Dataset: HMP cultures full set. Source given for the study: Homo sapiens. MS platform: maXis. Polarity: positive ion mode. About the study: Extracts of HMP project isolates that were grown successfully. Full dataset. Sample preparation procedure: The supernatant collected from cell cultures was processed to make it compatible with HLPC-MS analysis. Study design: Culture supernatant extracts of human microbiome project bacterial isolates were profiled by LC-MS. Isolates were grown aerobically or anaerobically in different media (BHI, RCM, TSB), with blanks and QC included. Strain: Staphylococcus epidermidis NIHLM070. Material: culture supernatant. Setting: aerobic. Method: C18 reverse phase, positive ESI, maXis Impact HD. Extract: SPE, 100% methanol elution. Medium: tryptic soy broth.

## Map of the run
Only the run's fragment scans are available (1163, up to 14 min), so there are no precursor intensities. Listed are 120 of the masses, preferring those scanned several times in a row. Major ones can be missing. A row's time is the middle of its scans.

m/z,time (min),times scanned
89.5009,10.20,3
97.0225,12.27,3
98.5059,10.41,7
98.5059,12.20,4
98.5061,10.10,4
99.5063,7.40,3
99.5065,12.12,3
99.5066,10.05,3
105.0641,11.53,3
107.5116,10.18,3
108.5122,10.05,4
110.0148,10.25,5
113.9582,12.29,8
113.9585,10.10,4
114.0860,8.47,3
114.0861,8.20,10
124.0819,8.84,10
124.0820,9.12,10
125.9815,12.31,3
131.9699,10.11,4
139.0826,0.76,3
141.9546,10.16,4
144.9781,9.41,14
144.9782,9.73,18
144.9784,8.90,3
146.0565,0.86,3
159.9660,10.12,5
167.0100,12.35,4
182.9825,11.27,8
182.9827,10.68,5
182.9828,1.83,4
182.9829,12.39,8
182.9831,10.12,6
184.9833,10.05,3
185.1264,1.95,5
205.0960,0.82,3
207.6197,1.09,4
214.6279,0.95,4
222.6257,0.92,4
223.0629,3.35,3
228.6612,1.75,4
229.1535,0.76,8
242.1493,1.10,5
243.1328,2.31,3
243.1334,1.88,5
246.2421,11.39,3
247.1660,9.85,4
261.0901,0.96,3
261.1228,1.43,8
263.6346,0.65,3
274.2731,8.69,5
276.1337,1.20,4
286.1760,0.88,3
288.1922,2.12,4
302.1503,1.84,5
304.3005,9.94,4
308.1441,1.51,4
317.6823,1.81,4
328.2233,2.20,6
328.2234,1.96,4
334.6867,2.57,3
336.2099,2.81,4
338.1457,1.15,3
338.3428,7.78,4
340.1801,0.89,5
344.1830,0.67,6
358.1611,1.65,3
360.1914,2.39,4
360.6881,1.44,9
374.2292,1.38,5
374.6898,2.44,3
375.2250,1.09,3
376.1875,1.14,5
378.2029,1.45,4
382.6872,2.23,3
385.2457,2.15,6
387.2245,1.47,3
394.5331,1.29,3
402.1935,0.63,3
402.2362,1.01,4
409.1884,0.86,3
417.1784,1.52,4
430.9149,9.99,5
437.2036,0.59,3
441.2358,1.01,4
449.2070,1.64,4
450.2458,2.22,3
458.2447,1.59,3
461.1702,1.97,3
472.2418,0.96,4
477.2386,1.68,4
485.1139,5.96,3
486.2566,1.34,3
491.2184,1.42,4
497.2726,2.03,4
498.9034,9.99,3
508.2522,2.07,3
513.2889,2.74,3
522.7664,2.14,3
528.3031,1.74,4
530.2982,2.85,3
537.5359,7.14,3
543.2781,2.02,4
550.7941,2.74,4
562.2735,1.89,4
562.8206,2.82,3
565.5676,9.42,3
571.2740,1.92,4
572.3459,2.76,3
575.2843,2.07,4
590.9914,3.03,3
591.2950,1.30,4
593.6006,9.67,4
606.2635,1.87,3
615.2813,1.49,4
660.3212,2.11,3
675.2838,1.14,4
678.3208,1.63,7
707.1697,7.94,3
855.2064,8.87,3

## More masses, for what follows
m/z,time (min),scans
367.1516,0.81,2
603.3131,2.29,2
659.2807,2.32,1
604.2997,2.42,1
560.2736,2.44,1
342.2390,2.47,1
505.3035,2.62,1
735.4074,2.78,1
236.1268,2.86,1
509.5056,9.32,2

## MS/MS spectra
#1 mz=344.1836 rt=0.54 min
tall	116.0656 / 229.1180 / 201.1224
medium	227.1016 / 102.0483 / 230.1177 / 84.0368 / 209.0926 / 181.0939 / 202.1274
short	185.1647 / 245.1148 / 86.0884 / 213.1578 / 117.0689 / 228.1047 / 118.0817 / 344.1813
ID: C15H26N3O6+; most likely C15H25N3O6 as [M+H]+. No structure assigned.
Assigned peaks:
  185.1647: C10H21N2O+ (C5H5NO5 lost)
  201.1224: C9H17N2O3+ (C6H9NO3 lost)
  209.0926: C10H13N2O3+ (C5H13NO3 lost)
  227.1016: C10H15N2O4+ (C5H11NO2 lost)
  229.1180: C10H17N2O4+ (C5H9NO2 lost)
  230.1177: C14H16NO2+

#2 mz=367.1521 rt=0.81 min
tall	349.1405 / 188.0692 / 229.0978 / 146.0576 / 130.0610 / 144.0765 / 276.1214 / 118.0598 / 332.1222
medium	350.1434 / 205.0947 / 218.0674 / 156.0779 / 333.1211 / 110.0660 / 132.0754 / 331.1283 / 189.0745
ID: [M+H]+ of C17H22N2O7; probably 1-beta-D-Glucopyranosyl-L-tryptophan, NC(Cc1cn(C2OC(CO)C(O)C(O)C2O)c2ccccc12)C(=O)O or a near isomer.
Ranked candidates for C17H22N2O7 [M+H]+:
  1-beta-D-Glucopyranosyl-L-tryptophan, NC(Cc1cn(C2OC(CO)C(O)C(O)C2O)c2ccccc12)C(=O)O 0.19
  Tryptophan 2-C-mannoside, NC(Cc1c(C2OC(CO)C(O)C(O)C2O)[nH]c2ccccc12)C(=O)O 0.11
  none of these 0.70
Assigned peaks:
  188.0692: C11H10NO2+ (C6H13NO5 lost)
  218.0674: C11H10N2O3+•
  229.0978: C13H13N2O2+ (C4H10O5 lost)
  276.1214: C15H18NO4+ (C2H5NO3 lost)
  331.1283: C17H19N2O5+ (2 H2O lost)
  333.1211: C17H19NO6+•
  349.1405: C17H21N2O6+ (H2O lost)

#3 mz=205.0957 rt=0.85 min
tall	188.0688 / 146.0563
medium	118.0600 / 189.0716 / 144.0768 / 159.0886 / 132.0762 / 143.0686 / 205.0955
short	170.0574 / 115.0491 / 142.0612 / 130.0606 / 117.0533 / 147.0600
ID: Level 2: Tryptophan | C11H12N2O2 | [M+H]+ | NC(Cc1c[nH]c2ccccc12)C(=O)O The isomer O=C(O)CNCc1c[nH]c2ccccc12 fits about as well.
Assigned peaks:
  115.0491: C4H7N2O2+ (C7H6 lost)
  188.0688: C11H10NO2+ (NH3 lost)
  205.0955: C11H13N2O2+ (precursor)

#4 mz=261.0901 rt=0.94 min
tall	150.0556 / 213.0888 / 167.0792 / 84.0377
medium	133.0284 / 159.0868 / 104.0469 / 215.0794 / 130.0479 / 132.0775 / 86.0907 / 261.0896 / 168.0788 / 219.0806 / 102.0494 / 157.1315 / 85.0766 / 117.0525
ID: [M+H]+ of C10H16N2O4S; a weak lead is PyroGlu-Met, CSCCC(NC(=O)C1CCC(=O)N1)C(=O)O or something close to it.

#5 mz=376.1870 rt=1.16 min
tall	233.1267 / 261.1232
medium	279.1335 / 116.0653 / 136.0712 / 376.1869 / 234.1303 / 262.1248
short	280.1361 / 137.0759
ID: [M+H]+ of C19H25N3O5; probably Pro-Tyr-Pro, O=C(NC(Cc1ccc(O)cc1)C(=O)N1CCCC1C(=O)O)C1CCCN1 or a near isomer.
Assigned peaks:
  136.0712: C3H10N3O3+
  233.1267: C13H17N2O2+ (C6H9NO3 lost)
  261.1232: C14H17N2O3+ (C5H9NO2 lost)
  279.1335: C14H19N2O4+ (C5H7NO lost)
  376.1869: C19H26N3O5+ (precursor)

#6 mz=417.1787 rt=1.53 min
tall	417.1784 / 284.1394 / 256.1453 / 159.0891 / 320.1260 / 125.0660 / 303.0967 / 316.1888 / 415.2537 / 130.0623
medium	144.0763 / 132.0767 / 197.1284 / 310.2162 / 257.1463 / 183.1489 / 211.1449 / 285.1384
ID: [M+H]+ of C20H24N4O6; probably O=C(O)CC(NC(=O)C(Cc1c[nH]c2ccccc12)NC(=O)C1CCCN1)C(=O)O or a near isomer.
Assigned peaks:
  132.0767: C4H10N3O2+
  144.0763: C5H10N3O2+
  183.1489: C10H19N2O+
  197.1284: C10H17N2O2+
  211.1449: C11H19N2O2+
  284.1394: C16H18N3O2+ (C4H7NO4 lost)
  303.0967: C15H15N2O5+ (C5H10N2O lost)
  316.1888: C17H24N4O2+•
  417.1784: C20H25N4O6+ (precursor)

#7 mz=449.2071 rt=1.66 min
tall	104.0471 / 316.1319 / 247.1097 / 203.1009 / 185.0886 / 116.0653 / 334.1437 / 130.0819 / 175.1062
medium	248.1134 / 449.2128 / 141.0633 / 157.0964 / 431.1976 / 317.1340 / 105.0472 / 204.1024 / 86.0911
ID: [M+H]+ of C18H32N4O7S; a weak lead is CSCCC(NC(=O)C(NC(=O)C(N)C(C)O)C(C)O)C(=O)N1CCCC1C(=O)O or something close to it.
Assigned peaks:
  105.0472: C3H9N2S+
  157.0964: C7H13N2O2+
  175.1062: C7H15N2O3+
  203.1009: C8H15N2O4+
  247.1097: C10H19N2O3S+
  316.1319: C13H22N3O4S+ (C5H11NO3 lost)
  431.1976: C18H31N4O6S+ (H2O lost)

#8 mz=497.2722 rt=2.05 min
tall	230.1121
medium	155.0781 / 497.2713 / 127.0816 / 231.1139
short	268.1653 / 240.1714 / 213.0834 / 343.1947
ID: [M+H]+ of C22H36N6O7; a weak lead is CCC(C)C(NC(=O)C1CCCN1C(=O)CN)C(=O)N1CCCC1C(=O)NC(CC(N)=O)C(=O)O or something close to it.
Assigned peaks:
  230.1121: C9H16N3O4+
  268.1653: C13H22N3O3+
  497.2713: C22H37N6O7+ (precursor)

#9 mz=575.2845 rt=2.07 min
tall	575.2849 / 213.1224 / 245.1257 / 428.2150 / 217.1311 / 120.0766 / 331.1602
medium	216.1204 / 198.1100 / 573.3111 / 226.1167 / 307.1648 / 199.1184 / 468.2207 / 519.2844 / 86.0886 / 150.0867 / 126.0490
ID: [M+H]+ of C27H38N6O8; a weak lead is NC(=O)CCC(NC(=O)C1CCCN1C(=O)C1CCCN1C(=O)C(N)Cc1ccccc1)C(=O)NC(CO)C(=O)O or something close to it.
Assigned peaks:
  120.0766: C3H10N3O2+
  150.0867: C4H12N3O3+
  198.1100: C8H14N4O2+•
  199.1184: C8H15N4O2+
  213.1224: C10H17N2O3+
  331.1602: C13H23N4O6+
  468.2207: C24H30N5O5+ (C3H9NO3 lost)
  575.2849: C27H39N6O8+ (precursor)

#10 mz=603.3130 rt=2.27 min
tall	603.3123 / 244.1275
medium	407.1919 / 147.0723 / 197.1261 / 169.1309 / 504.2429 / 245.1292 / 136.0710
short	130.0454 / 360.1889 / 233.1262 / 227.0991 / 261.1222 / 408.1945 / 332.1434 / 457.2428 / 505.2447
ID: [M+H]+ of C29H42N6O8; probably CC(C)C(N)C(=O)N1CCCC1C(=O)NC(Cc1ccc(O)cc1)C(=O)N1CCCC1C(=O)NC(CCC(N)=O)C(=O)O or a near isomer.
Assigned peaks:
  136.0710: C3H10N3O3+
  197.1261: C8H15N5O+•
  244.1275: C10H18N3O4+
  261.1222: C14H17N2O3+
  332.1434: C13H22N3O7+
  407.1919: C19H27N4O6+ (C10H16N2O2 lost)
  504.2429: C24H34N5O7+ (C5H9NO lost)
  603.3123: C29H43N6O8+ (precursor)

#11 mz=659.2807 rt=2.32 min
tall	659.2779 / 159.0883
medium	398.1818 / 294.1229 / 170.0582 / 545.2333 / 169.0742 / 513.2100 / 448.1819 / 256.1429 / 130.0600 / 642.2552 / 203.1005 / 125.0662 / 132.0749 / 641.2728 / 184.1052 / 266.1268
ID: [M+H]+ of C29H38N8O10; a weak lead is NC(=O)CCC(NC(=O)C(CC(=O)O)NC(=O)C(Cc1c[nH]c2ccccc12)NC(=O)C1CCCN1C(=O)C(N)CC(N)=O)C(=O)O or something close to it. This scan alone may not settle the call.
Assigned peaks:
  130.0600: C4H8N3O2+
  169.0742: C11H9N2+
  184.1052: C6H12N6O+•
  256.1429: C15H18N3O+
  294.1229: C17H16N3O2+
  659.2779: C29H39N8O10+ (precursor)

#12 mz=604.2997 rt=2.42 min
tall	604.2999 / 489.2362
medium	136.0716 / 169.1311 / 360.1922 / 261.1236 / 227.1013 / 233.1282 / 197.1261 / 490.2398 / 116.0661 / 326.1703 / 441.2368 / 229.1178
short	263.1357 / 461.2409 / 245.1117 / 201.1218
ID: [M+H]+ of C29H41N5O9; probably beta-casochemotide-1, CC(C)C(NC(=O)C1CCCN1C(=O)C(N)Cc1ccc(O)cc1)C(=O)NC(CCC(=O)O)C(=O)N1CCCC1C(=O)O or a near isomer.
Assigned peaks:
  136.0716: C3H10N3O3+
  197.1261: C8H15N5O+•
  201.1218: C9H17N2O3+
  227.1013: C10H15N2O4+
  229.1178: C10H17N2O4+
  233.1282: C13H17N2O2+
  245.1117: C10H17N2O5+
  261.1236: C14H17N2O3+
  326.1703: C15H24N3O5+
  441.2368: C25H33N2O5+ (C4H9N3O4 lost)
  604.2999: C29H42N5O9+ (precursor)

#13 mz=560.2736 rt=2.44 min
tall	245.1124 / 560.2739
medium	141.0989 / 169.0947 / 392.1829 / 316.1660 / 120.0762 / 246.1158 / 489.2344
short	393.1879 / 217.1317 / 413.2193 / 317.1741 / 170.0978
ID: [M+H]+ of C27H37N5O8; probably CC(N)C(=O)N1CCCC1C(=O)NC(Cc1ccccc1)C(=O)N1CCCC1C(=O)NC(CCC(=O)O)C(=O)O or a near isomer. Class: Polypeptides.
Assigned peaks:
  120.0762: C3H10N3O2+
  169.0947: C6H11N5O+•
  245.1124: C10H17N2O5+
  489.2344: C24H33N4O7+ (C3H5NO lost)
  560.2739: C27H38N5O8+ (precursor)

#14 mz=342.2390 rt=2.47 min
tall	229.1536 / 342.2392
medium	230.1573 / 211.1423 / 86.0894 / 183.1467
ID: diprotin A, CCC(C)C(N)C(=O)N1CCCC1C(=O)NC(C(=O)O)C(C)CC or a close isomer (C17H31N3O4, [M+H]+).
Ranked candidates for C17H31N3O4 [M+H]+:
  diprotin A, CCC(C)C(N)C(=O)N1CCCC1C(=O)NC(C(=O)O)C(C)CC 0.40
  Ile-Pro-Leu, CCC(C)C(N)C(=O)N1CCCC1C(=O)NC(CC(C)C)C(=O)O 0.06
  Leu-Pro-Ile, CCC(C)C(NC(=O)C1CCCN1C(=O)C(N)CC(C)C)C(=O)O 0.05
  none of these 0.49
Assigned peaks:
  211.1423: C11H19N2O2+ (C6H13NO2 lost)
  229.1536: C11H21N2O3+ (C6H11NO lost)
  342.2392: C17H32N3O4+ (precursor)

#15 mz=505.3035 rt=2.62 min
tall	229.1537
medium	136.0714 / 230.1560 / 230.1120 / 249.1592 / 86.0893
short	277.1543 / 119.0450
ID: [M+H]+ of C26H40N4O6; a weak lead is CCC(C)C(NC(=O)C1CCCN1C(=O)C(NC(=O)C(N)Cc1ccc(O)cc1)C(C)CC)C(=O)O or something close to it.
Ranked candidates for C26H40N4O6 [M+H]+:
  CCC(C)C(NC(=O)C1CCCN1C(=O)C(NC(=O)C(N)Cc1ccc(O)cc1)C(C)CC)C(=O)O 0.38
  CCC(C)C(NC(=O)C1CCCN1C(=O)C(CC(C)C)NC(=O)C(N)Cc1ccc(O)cc1)C(=O)O (in silico) 0.03
  CCC(C)C(NC(=O)C(N)Cc1ccc(O)cc1)C(=O)N1CCCC1C(=O)NC(CC(C)C)C(=O)O (in silico) 0.03
  none of these 0.56
Assigned peaks:
  136.0714: C3H10N3O3+
  229.1537: C11H21N2O3+
  230.1120: C9H16N3O4+
  249.1592: C14H21N2O2+

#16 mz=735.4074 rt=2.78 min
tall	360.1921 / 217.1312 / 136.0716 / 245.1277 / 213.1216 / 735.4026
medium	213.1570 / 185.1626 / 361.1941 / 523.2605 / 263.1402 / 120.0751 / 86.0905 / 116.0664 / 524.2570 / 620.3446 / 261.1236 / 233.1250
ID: [M+H]+ of C39H54N6O8; a weak lead is CC(C)CC(N)C(=O)NC(C(=O)NC(Cc1ccc(O)cc1)C(=O)N1CCCC1C(=O)NC(Cc1ccccc1)C(=O)N1CCCC1C(=O)O)C(C)C or something close to it. Class: Polypeptides.
Ranked candidates for C39H54N6O8 [M+H]+:
  CC(C)CC(N)C(=O)NC(C(=O)NC(Cc1ccc(O)cc1)C(=O)N1CCCC1C(=O)NC(Cc1ccccc1)C(=O)N1CCCC1C(=O)O)C(C)C 0.38
  CCC(C)C(NC(=O)C(N)C(C)C)C(=O)NC(Cc1ccc(O)cc1)C(=O)N1CCCC1C(=O)NC(Cc1ccccc1)C(=O)N1CCCC1C(=O)O (in silico) 0.03
  none of these 0.59
Assigned peaks:
  136.0716: C3H10N3O3+
  245.1277: C14H17N2O2+
  261.1236: C14H17N2O3+
  523.2605: C24H37N5O8+•
  620.3446: C34H46N5O6+ (C5H9NO2 lost)
  735.4026: C39H55N6O8+ (precursor)

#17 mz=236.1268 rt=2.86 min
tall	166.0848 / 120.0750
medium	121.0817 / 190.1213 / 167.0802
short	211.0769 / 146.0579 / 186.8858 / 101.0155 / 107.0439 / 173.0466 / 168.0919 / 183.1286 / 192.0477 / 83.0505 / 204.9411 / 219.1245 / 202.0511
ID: [M+H]+ of C13H17NO3; probably Phe-C4:0, CCCC(=O)NC(Cc1ccccc1)C(=O)O or a near isomer. This scan alone may not settle the call.
Ranked candidates for C13H17NO3 [M+H]+:
  Phe-C4:0, CCCC(=O)NC(Cc1ccccc1)C(=O)O 0.48
  2-(2-methylpropanoylamino)-3-phenylpropanoic acid, CC(C)C(=O)NC(Cc1ccccc1)C(=O)O 0.16
  none of these 0.36
Assigned peaks:
  166.0848: C9H12NO2+ (C4H6O lost)
  190.1213: C12H16NO+ (CH2O2 lost)

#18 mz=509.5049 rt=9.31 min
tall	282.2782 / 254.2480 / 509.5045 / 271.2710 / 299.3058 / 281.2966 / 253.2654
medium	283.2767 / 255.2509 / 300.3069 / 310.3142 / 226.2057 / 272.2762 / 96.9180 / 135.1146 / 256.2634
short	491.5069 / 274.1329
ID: [M+H]+ of C32H64N2O2; a weak lead is N-[2-(tetradecanoylamino)ethyl]hexadecanamide, CCCCCCCCCCCCCCCC(=O)NCCNC(=O)CCCCCCCCCCCCC or something close to it. This scan alone may not settle the call.
Assigned peaks:
  254.2480: C16H32NO+
  256.2634: C16H34NO+
  282.2782: C18H36NO+
  299.3058: C18H39N2O+
  509.5045: C32H65N2O2+ (precursor)

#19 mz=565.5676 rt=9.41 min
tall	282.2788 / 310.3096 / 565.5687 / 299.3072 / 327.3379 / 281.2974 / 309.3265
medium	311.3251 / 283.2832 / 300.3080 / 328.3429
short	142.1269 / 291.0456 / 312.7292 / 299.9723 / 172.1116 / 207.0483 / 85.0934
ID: [M+H]+ of C36H72N2O2; probably N-[2-(hexadecanoylamino)ethyl]octadecanamide, CCCCCCCCCCCCCCCCCC(=O)NCCNC(=O)CCCCCCCCCCCCCCC or a near isomer. This scan alone may not settle the call.
Assigned peaks:
  282.2788: C18H36NO+
  309.3265: C20H41N2+
  310.3096: C20H40NO+
  327.3379: C20H43N2O+
  565.5687: C36H73N2O2+ (precursor)

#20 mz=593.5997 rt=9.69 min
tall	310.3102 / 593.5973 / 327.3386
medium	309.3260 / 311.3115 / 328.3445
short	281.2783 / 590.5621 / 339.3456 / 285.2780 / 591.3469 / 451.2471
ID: [M+H]+ of C38H76N2O2; probably CCCCCCCCCCCCCCCCCC(=O)NCCNC(=O)CCCCCCCCCCCCCCCCC or a near isomer. Class: Fatty Acyls.
Assigned peaks:
  309.3260: C20H41N2+
  310.3102: C20H40NO+
  327.3386: C20H43N2O+
  593.5973: C38H77N2O2+ (precursor)

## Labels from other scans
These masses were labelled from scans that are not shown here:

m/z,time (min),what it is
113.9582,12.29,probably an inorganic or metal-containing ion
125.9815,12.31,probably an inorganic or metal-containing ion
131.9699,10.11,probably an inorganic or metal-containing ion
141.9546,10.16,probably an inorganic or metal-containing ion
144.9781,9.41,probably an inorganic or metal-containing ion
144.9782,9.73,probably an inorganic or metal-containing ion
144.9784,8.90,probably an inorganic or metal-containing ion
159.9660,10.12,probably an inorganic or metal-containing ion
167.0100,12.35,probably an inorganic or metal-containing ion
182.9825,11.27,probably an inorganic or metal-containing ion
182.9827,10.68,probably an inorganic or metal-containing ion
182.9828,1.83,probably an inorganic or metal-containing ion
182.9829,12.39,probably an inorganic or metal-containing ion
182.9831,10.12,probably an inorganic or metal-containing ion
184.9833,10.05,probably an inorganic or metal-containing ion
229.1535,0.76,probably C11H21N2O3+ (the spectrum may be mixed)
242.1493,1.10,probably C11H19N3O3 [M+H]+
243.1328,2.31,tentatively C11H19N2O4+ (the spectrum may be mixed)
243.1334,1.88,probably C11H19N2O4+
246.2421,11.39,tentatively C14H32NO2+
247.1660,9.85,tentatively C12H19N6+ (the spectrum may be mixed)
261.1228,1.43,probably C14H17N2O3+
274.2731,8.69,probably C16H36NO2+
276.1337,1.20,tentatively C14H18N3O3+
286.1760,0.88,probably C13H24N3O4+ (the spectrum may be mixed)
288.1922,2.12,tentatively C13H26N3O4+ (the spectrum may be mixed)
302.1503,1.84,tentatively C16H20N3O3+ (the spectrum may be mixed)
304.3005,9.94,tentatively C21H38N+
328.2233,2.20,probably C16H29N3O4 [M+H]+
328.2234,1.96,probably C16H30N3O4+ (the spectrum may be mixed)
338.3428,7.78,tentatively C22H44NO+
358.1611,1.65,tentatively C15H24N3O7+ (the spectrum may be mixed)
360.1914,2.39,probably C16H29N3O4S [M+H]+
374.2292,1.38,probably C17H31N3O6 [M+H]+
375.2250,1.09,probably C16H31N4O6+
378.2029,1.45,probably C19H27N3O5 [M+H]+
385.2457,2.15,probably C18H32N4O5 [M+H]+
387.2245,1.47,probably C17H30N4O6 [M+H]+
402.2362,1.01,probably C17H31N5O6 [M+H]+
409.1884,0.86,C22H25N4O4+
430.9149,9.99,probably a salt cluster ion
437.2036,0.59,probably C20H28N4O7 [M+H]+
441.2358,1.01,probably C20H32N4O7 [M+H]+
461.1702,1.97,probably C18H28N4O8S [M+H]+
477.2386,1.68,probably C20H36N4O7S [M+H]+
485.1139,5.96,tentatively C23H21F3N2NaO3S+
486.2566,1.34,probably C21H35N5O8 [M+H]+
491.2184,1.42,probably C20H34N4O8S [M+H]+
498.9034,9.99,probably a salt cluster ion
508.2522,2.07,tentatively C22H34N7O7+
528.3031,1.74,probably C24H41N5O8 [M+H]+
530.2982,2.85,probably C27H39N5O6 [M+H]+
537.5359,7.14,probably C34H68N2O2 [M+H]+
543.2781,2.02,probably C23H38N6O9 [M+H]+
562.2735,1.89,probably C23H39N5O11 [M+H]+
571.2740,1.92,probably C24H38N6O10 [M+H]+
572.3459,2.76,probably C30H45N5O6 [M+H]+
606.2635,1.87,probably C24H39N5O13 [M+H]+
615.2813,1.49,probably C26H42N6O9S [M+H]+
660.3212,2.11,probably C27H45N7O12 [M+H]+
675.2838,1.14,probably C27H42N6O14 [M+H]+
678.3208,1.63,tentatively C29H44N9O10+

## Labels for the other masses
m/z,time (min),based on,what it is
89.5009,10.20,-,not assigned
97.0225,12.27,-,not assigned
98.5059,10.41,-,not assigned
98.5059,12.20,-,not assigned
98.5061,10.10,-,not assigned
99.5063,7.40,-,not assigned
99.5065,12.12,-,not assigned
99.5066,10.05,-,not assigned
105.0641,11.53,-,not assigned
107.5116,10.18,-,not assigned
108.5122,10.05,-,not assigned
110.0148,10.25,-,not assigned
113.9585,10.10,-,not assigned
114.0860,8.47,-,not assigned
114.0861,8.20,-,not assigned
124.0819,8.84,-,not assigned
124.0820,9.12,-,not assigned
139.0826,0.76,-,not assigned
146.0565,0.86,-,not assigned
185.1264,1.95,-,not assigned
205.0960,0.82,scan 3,"putatively Tryptophan or an isomer, C11H12N2O2 [M+H]+"
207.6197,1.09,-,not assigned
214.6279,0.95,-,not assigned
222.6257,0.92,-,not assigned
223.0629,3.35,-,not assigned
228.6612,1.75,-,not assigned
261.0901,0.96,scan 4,"tentatively PyroGlu-Met or an isomer, C10H16N2O4S [M+H]+"
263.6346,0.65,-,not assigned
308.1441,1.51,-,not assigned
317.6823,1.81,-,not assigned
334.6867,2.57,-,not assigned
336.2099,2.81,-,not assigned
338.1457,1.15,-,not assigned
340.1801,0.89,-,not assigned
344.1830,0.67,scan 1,probably C15H25N3O6 [M+H]+
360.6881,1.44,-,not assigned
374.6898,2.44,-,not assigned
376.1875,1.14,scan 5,"likely Pro-Tyr-Pro or an isomer, C19H25N3O5 [M+H]+"
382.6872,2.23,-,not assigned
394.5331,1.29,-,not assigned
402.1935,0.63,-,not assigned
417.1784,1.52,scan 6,"likely O=C(O)CC(NC(=O)C(Cc1c[nH]c2ccccc12)NC(=O)C1CCCN1)C(=O)O or an isomer, C20H24N4O6 [M+H]+"
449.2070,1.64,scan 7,"tentatively CSCCC(NC(=O)C(NC(=O)C(N)C(C)O)C(C)O)C(=O)N1CCCC1C(=O)O or an isomer, C18H32N4O7S [M+H]+"
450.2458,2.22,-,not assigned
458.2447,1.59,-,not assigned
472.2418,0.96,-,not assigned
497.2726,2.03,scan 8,"tentatively CCC(C)C(NC(=O)C1CCCN1C(=O)CN)C(=O)N1CCCC1C(=O)NC(CC(N)=O)C(=O)O or an isomer, C22H36N6O7 [M+H]+"
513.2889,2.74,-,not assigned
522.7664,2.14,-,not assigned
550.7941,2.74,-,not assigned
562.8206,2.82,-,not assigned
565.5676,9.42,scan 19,"likely N-[2-(hexadecanoylamino)ethyl]octadecanamide or an isomer, C36H72N2O2 [M+H]+, usually a lab contaminant"
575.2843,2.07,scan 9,"tentatively NC(=O)CCC(NC(=O)C1CCCN1C(=O)C1CCCN1C(=O)C(N)Cc1ccccc1)C(=O)NC(CO)C(=O)O or an isomer, C27H38N6O8 [M+H]+"
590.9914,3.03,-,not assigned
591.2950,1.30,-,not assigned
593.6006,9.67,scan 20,"likely CCCCCCCCCCCCCCCCCC(=O)NCCNC(=O)CCCCCCCCCCCCCCCCC or an isomer, C38H76N2O2 [M+H]+, usually a lab contaminant"
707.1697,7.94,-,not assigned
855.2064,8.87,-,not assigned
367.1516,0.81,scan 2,"likely 1-beta-D-Glucopyranosyl-L-tryptophan or an isomer, C17H22N2O7 [M+H]+"
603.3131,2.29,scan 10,"likely CC(C)C(N)C(=O)N1CCCC1C(=O)NC(Cc1ccc(O)cc1)C(=O)N1CCCC1C(=O)NC(CCC(N)=O)C(=O)O or an isomer, C29H42N6O8 [M+H]+"
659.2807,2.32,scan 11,"tentatively NC(=O)CCC(NC(=O)C(CC(=O)O)NC(=O)C(Cc1c[nH]c2ccccc12)NC(=O)C1CCCN1C(=O)C(N)CC(N)=O)C(=O)O or an isomer, C29H38N8O10 [M+H]+"
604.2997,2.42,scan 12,"likely beta-casochemotide-1 or an isomer, C29H41N5O9 [M+H]+"
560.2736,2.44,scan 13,"likely CC(N)C(=O)N1CCCC1C(=O)NC(Cc1ccccc1)C(=O)N1CCCC1C(=O)NC(CCC(=O)O)C(=O)O or an isomer, C27H37N5O8 [M+H]+"
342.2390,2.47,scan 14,"diprotin A or an isomer, C17H31N3O4 [M+H]+"
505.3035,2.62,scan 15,"tentatively CCC(C)C(NC(=O)C1CCCN1C(=O)C(NC(=O)C(N)Cc1ccc(O)cc1)C(C)CC)C(=O)O or an isomer, C26H40N4O6 [M+H]+"
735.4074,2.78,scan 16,"tentatively CC(C)CC(N)C(=O)NC(C(=O)NC(Cc1ccc(O)cc1)C(=O)N1CCCC1C(=O)NC(Cc1ccccc1)C(=O)N1CCCC1C(=O)O)C(C)C or an isomer, C39H54N6O8 [M+H]+"
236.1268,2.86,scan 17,"likely Phe-C4:0 or an isomer, C13H17NO3 [M+H]+"
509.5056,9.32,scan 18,"tentatively N-[2-(tetradecanoylamino)ethyl]hexadecanamide or an isomer, C32H64N2O2 [M+H]+, usually a lab contaminant"

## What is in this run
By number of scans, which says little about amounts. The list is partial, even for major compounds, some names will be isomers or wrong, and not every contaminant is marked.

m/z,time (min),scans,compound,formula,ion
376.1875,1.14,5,likely Pro-Tyr-Pro or an isomer,C19H25N3O5,[M+H]+
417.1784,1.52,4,likely O=C(O)CC(NC(=O)C(Cc1c[nH]c2ccccc12)NC(=O)C1CCCN1)C(=O)O or an isomer,C20H24N4O6,[M+H]+
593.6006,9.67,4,"likely CCCCCCCCCCCCCCCCCC(=O)NCCNC(=O)CCCCCCCCCCCCCCCCC or an isomer, usually a lab contaminant",C38H76N2O2,[M+H]+
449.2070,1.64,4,tentatively CSCCC(NC(=O)C(NC(=O)C(N)C(C)O)C(C)O)C(=O)N1CCCC1C(=O)O or an isomer,C18H32N4O7S,[M+H]+
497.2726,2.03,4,tentatively CCC(C)C(NC(=O)C1CCCN1C(=O)CN)C(=O)N1CCCC1C(=O)NC(CC(N)=O)C(=O)O or an isomer,C22H36N6O7,[M+H]+
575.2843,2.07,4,tentatively NC(=O)CCC(NC(=O)C1CCCN1C(=O)C1CCCN1C(=O)C(N)Cc1ccccc1)C(=O)NC(CO)C(=O)O or an isomer,C27H38N6O8,[M+H]+
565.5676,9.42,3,"likely N-[2-(hexadecanoylamino)ethyl]octadecanamide or an isomer, usually a lab contaminant",C36H72N2O2,[M+H]+
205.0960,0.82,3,putatively Tryptophan or an isomer,C11H12N2O2,[M+H]+
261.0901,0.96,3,tentatively PyroGlu-Met or an isomer,C10H16N2O4S,[M+H]+
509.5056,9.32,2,"tentatively N-[2-(tetradecanoylamino)ethyl]hexadecanamide or an isomer, usually a lab contaminant",C32H64N2O2,[M+H]+
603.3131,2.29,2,likely CC(C)C(N)C(=O)N1CCCC1C(=O)NC(Cc1ccc(O)cc1)C(=O)N1CCCC1C(=O)NC(CCC(N)=O)C(=O)O or an isomer,C29H42N6O8,[M+H]+
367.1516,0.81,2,likely 1-beta-D-Glucopyranosyl-L-tryptophan or an isomer,C17H22N2O7,[M+H]+
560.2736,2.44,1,likely CC(N)C(=O)N1CCCC1C(=O)NC(Cc1ccccc1)C(=O)N1CCCC1C(=O)NC(CCC(=O)O)C(=O)O or an isomer,C27H37N5O8,[M+H]+
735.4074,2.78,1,tentatively CC(C)CC(N)C(=O)NC(C(=O)NC(Cc1ccc(O)cc1)C(=O)N1CCCC1C(=O)NC(Cc1ccccc1)C(=O)N1CCCC1C(=O)O)C(C)C or an isomer,C39H54N6O8,[M+H]+
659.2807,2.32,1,tentatively NC(=O)CCC(NC(=O)C(CC(=O)O)NC(=O)C(Cc1c[nH]c2ccccc12)NC(=O)C1CCCN1C(=O)C(N)CC(N)=O)C(=O)O or an isomer,C29H38N8O10,[M+H]+
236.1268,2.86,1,likely Phe-C4:0 or an isomer,C13H17NO3,[M+H]+
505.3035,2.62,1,tentatively CCC(C)C(NC(=O)C1CCCN1C(=O)C(NC(=O)C(N)Cc1ccc(O)cc1)C(C)CC)C(=O)O or an isomer,C26H40N4O6,[M+H]+
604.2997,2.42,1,likely beta-casochemotide-1 or an isomer,C29H41N5O9,[M+H]+
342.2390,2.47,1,diprotin A or an isomer,C17H31N3O4,[M+H]+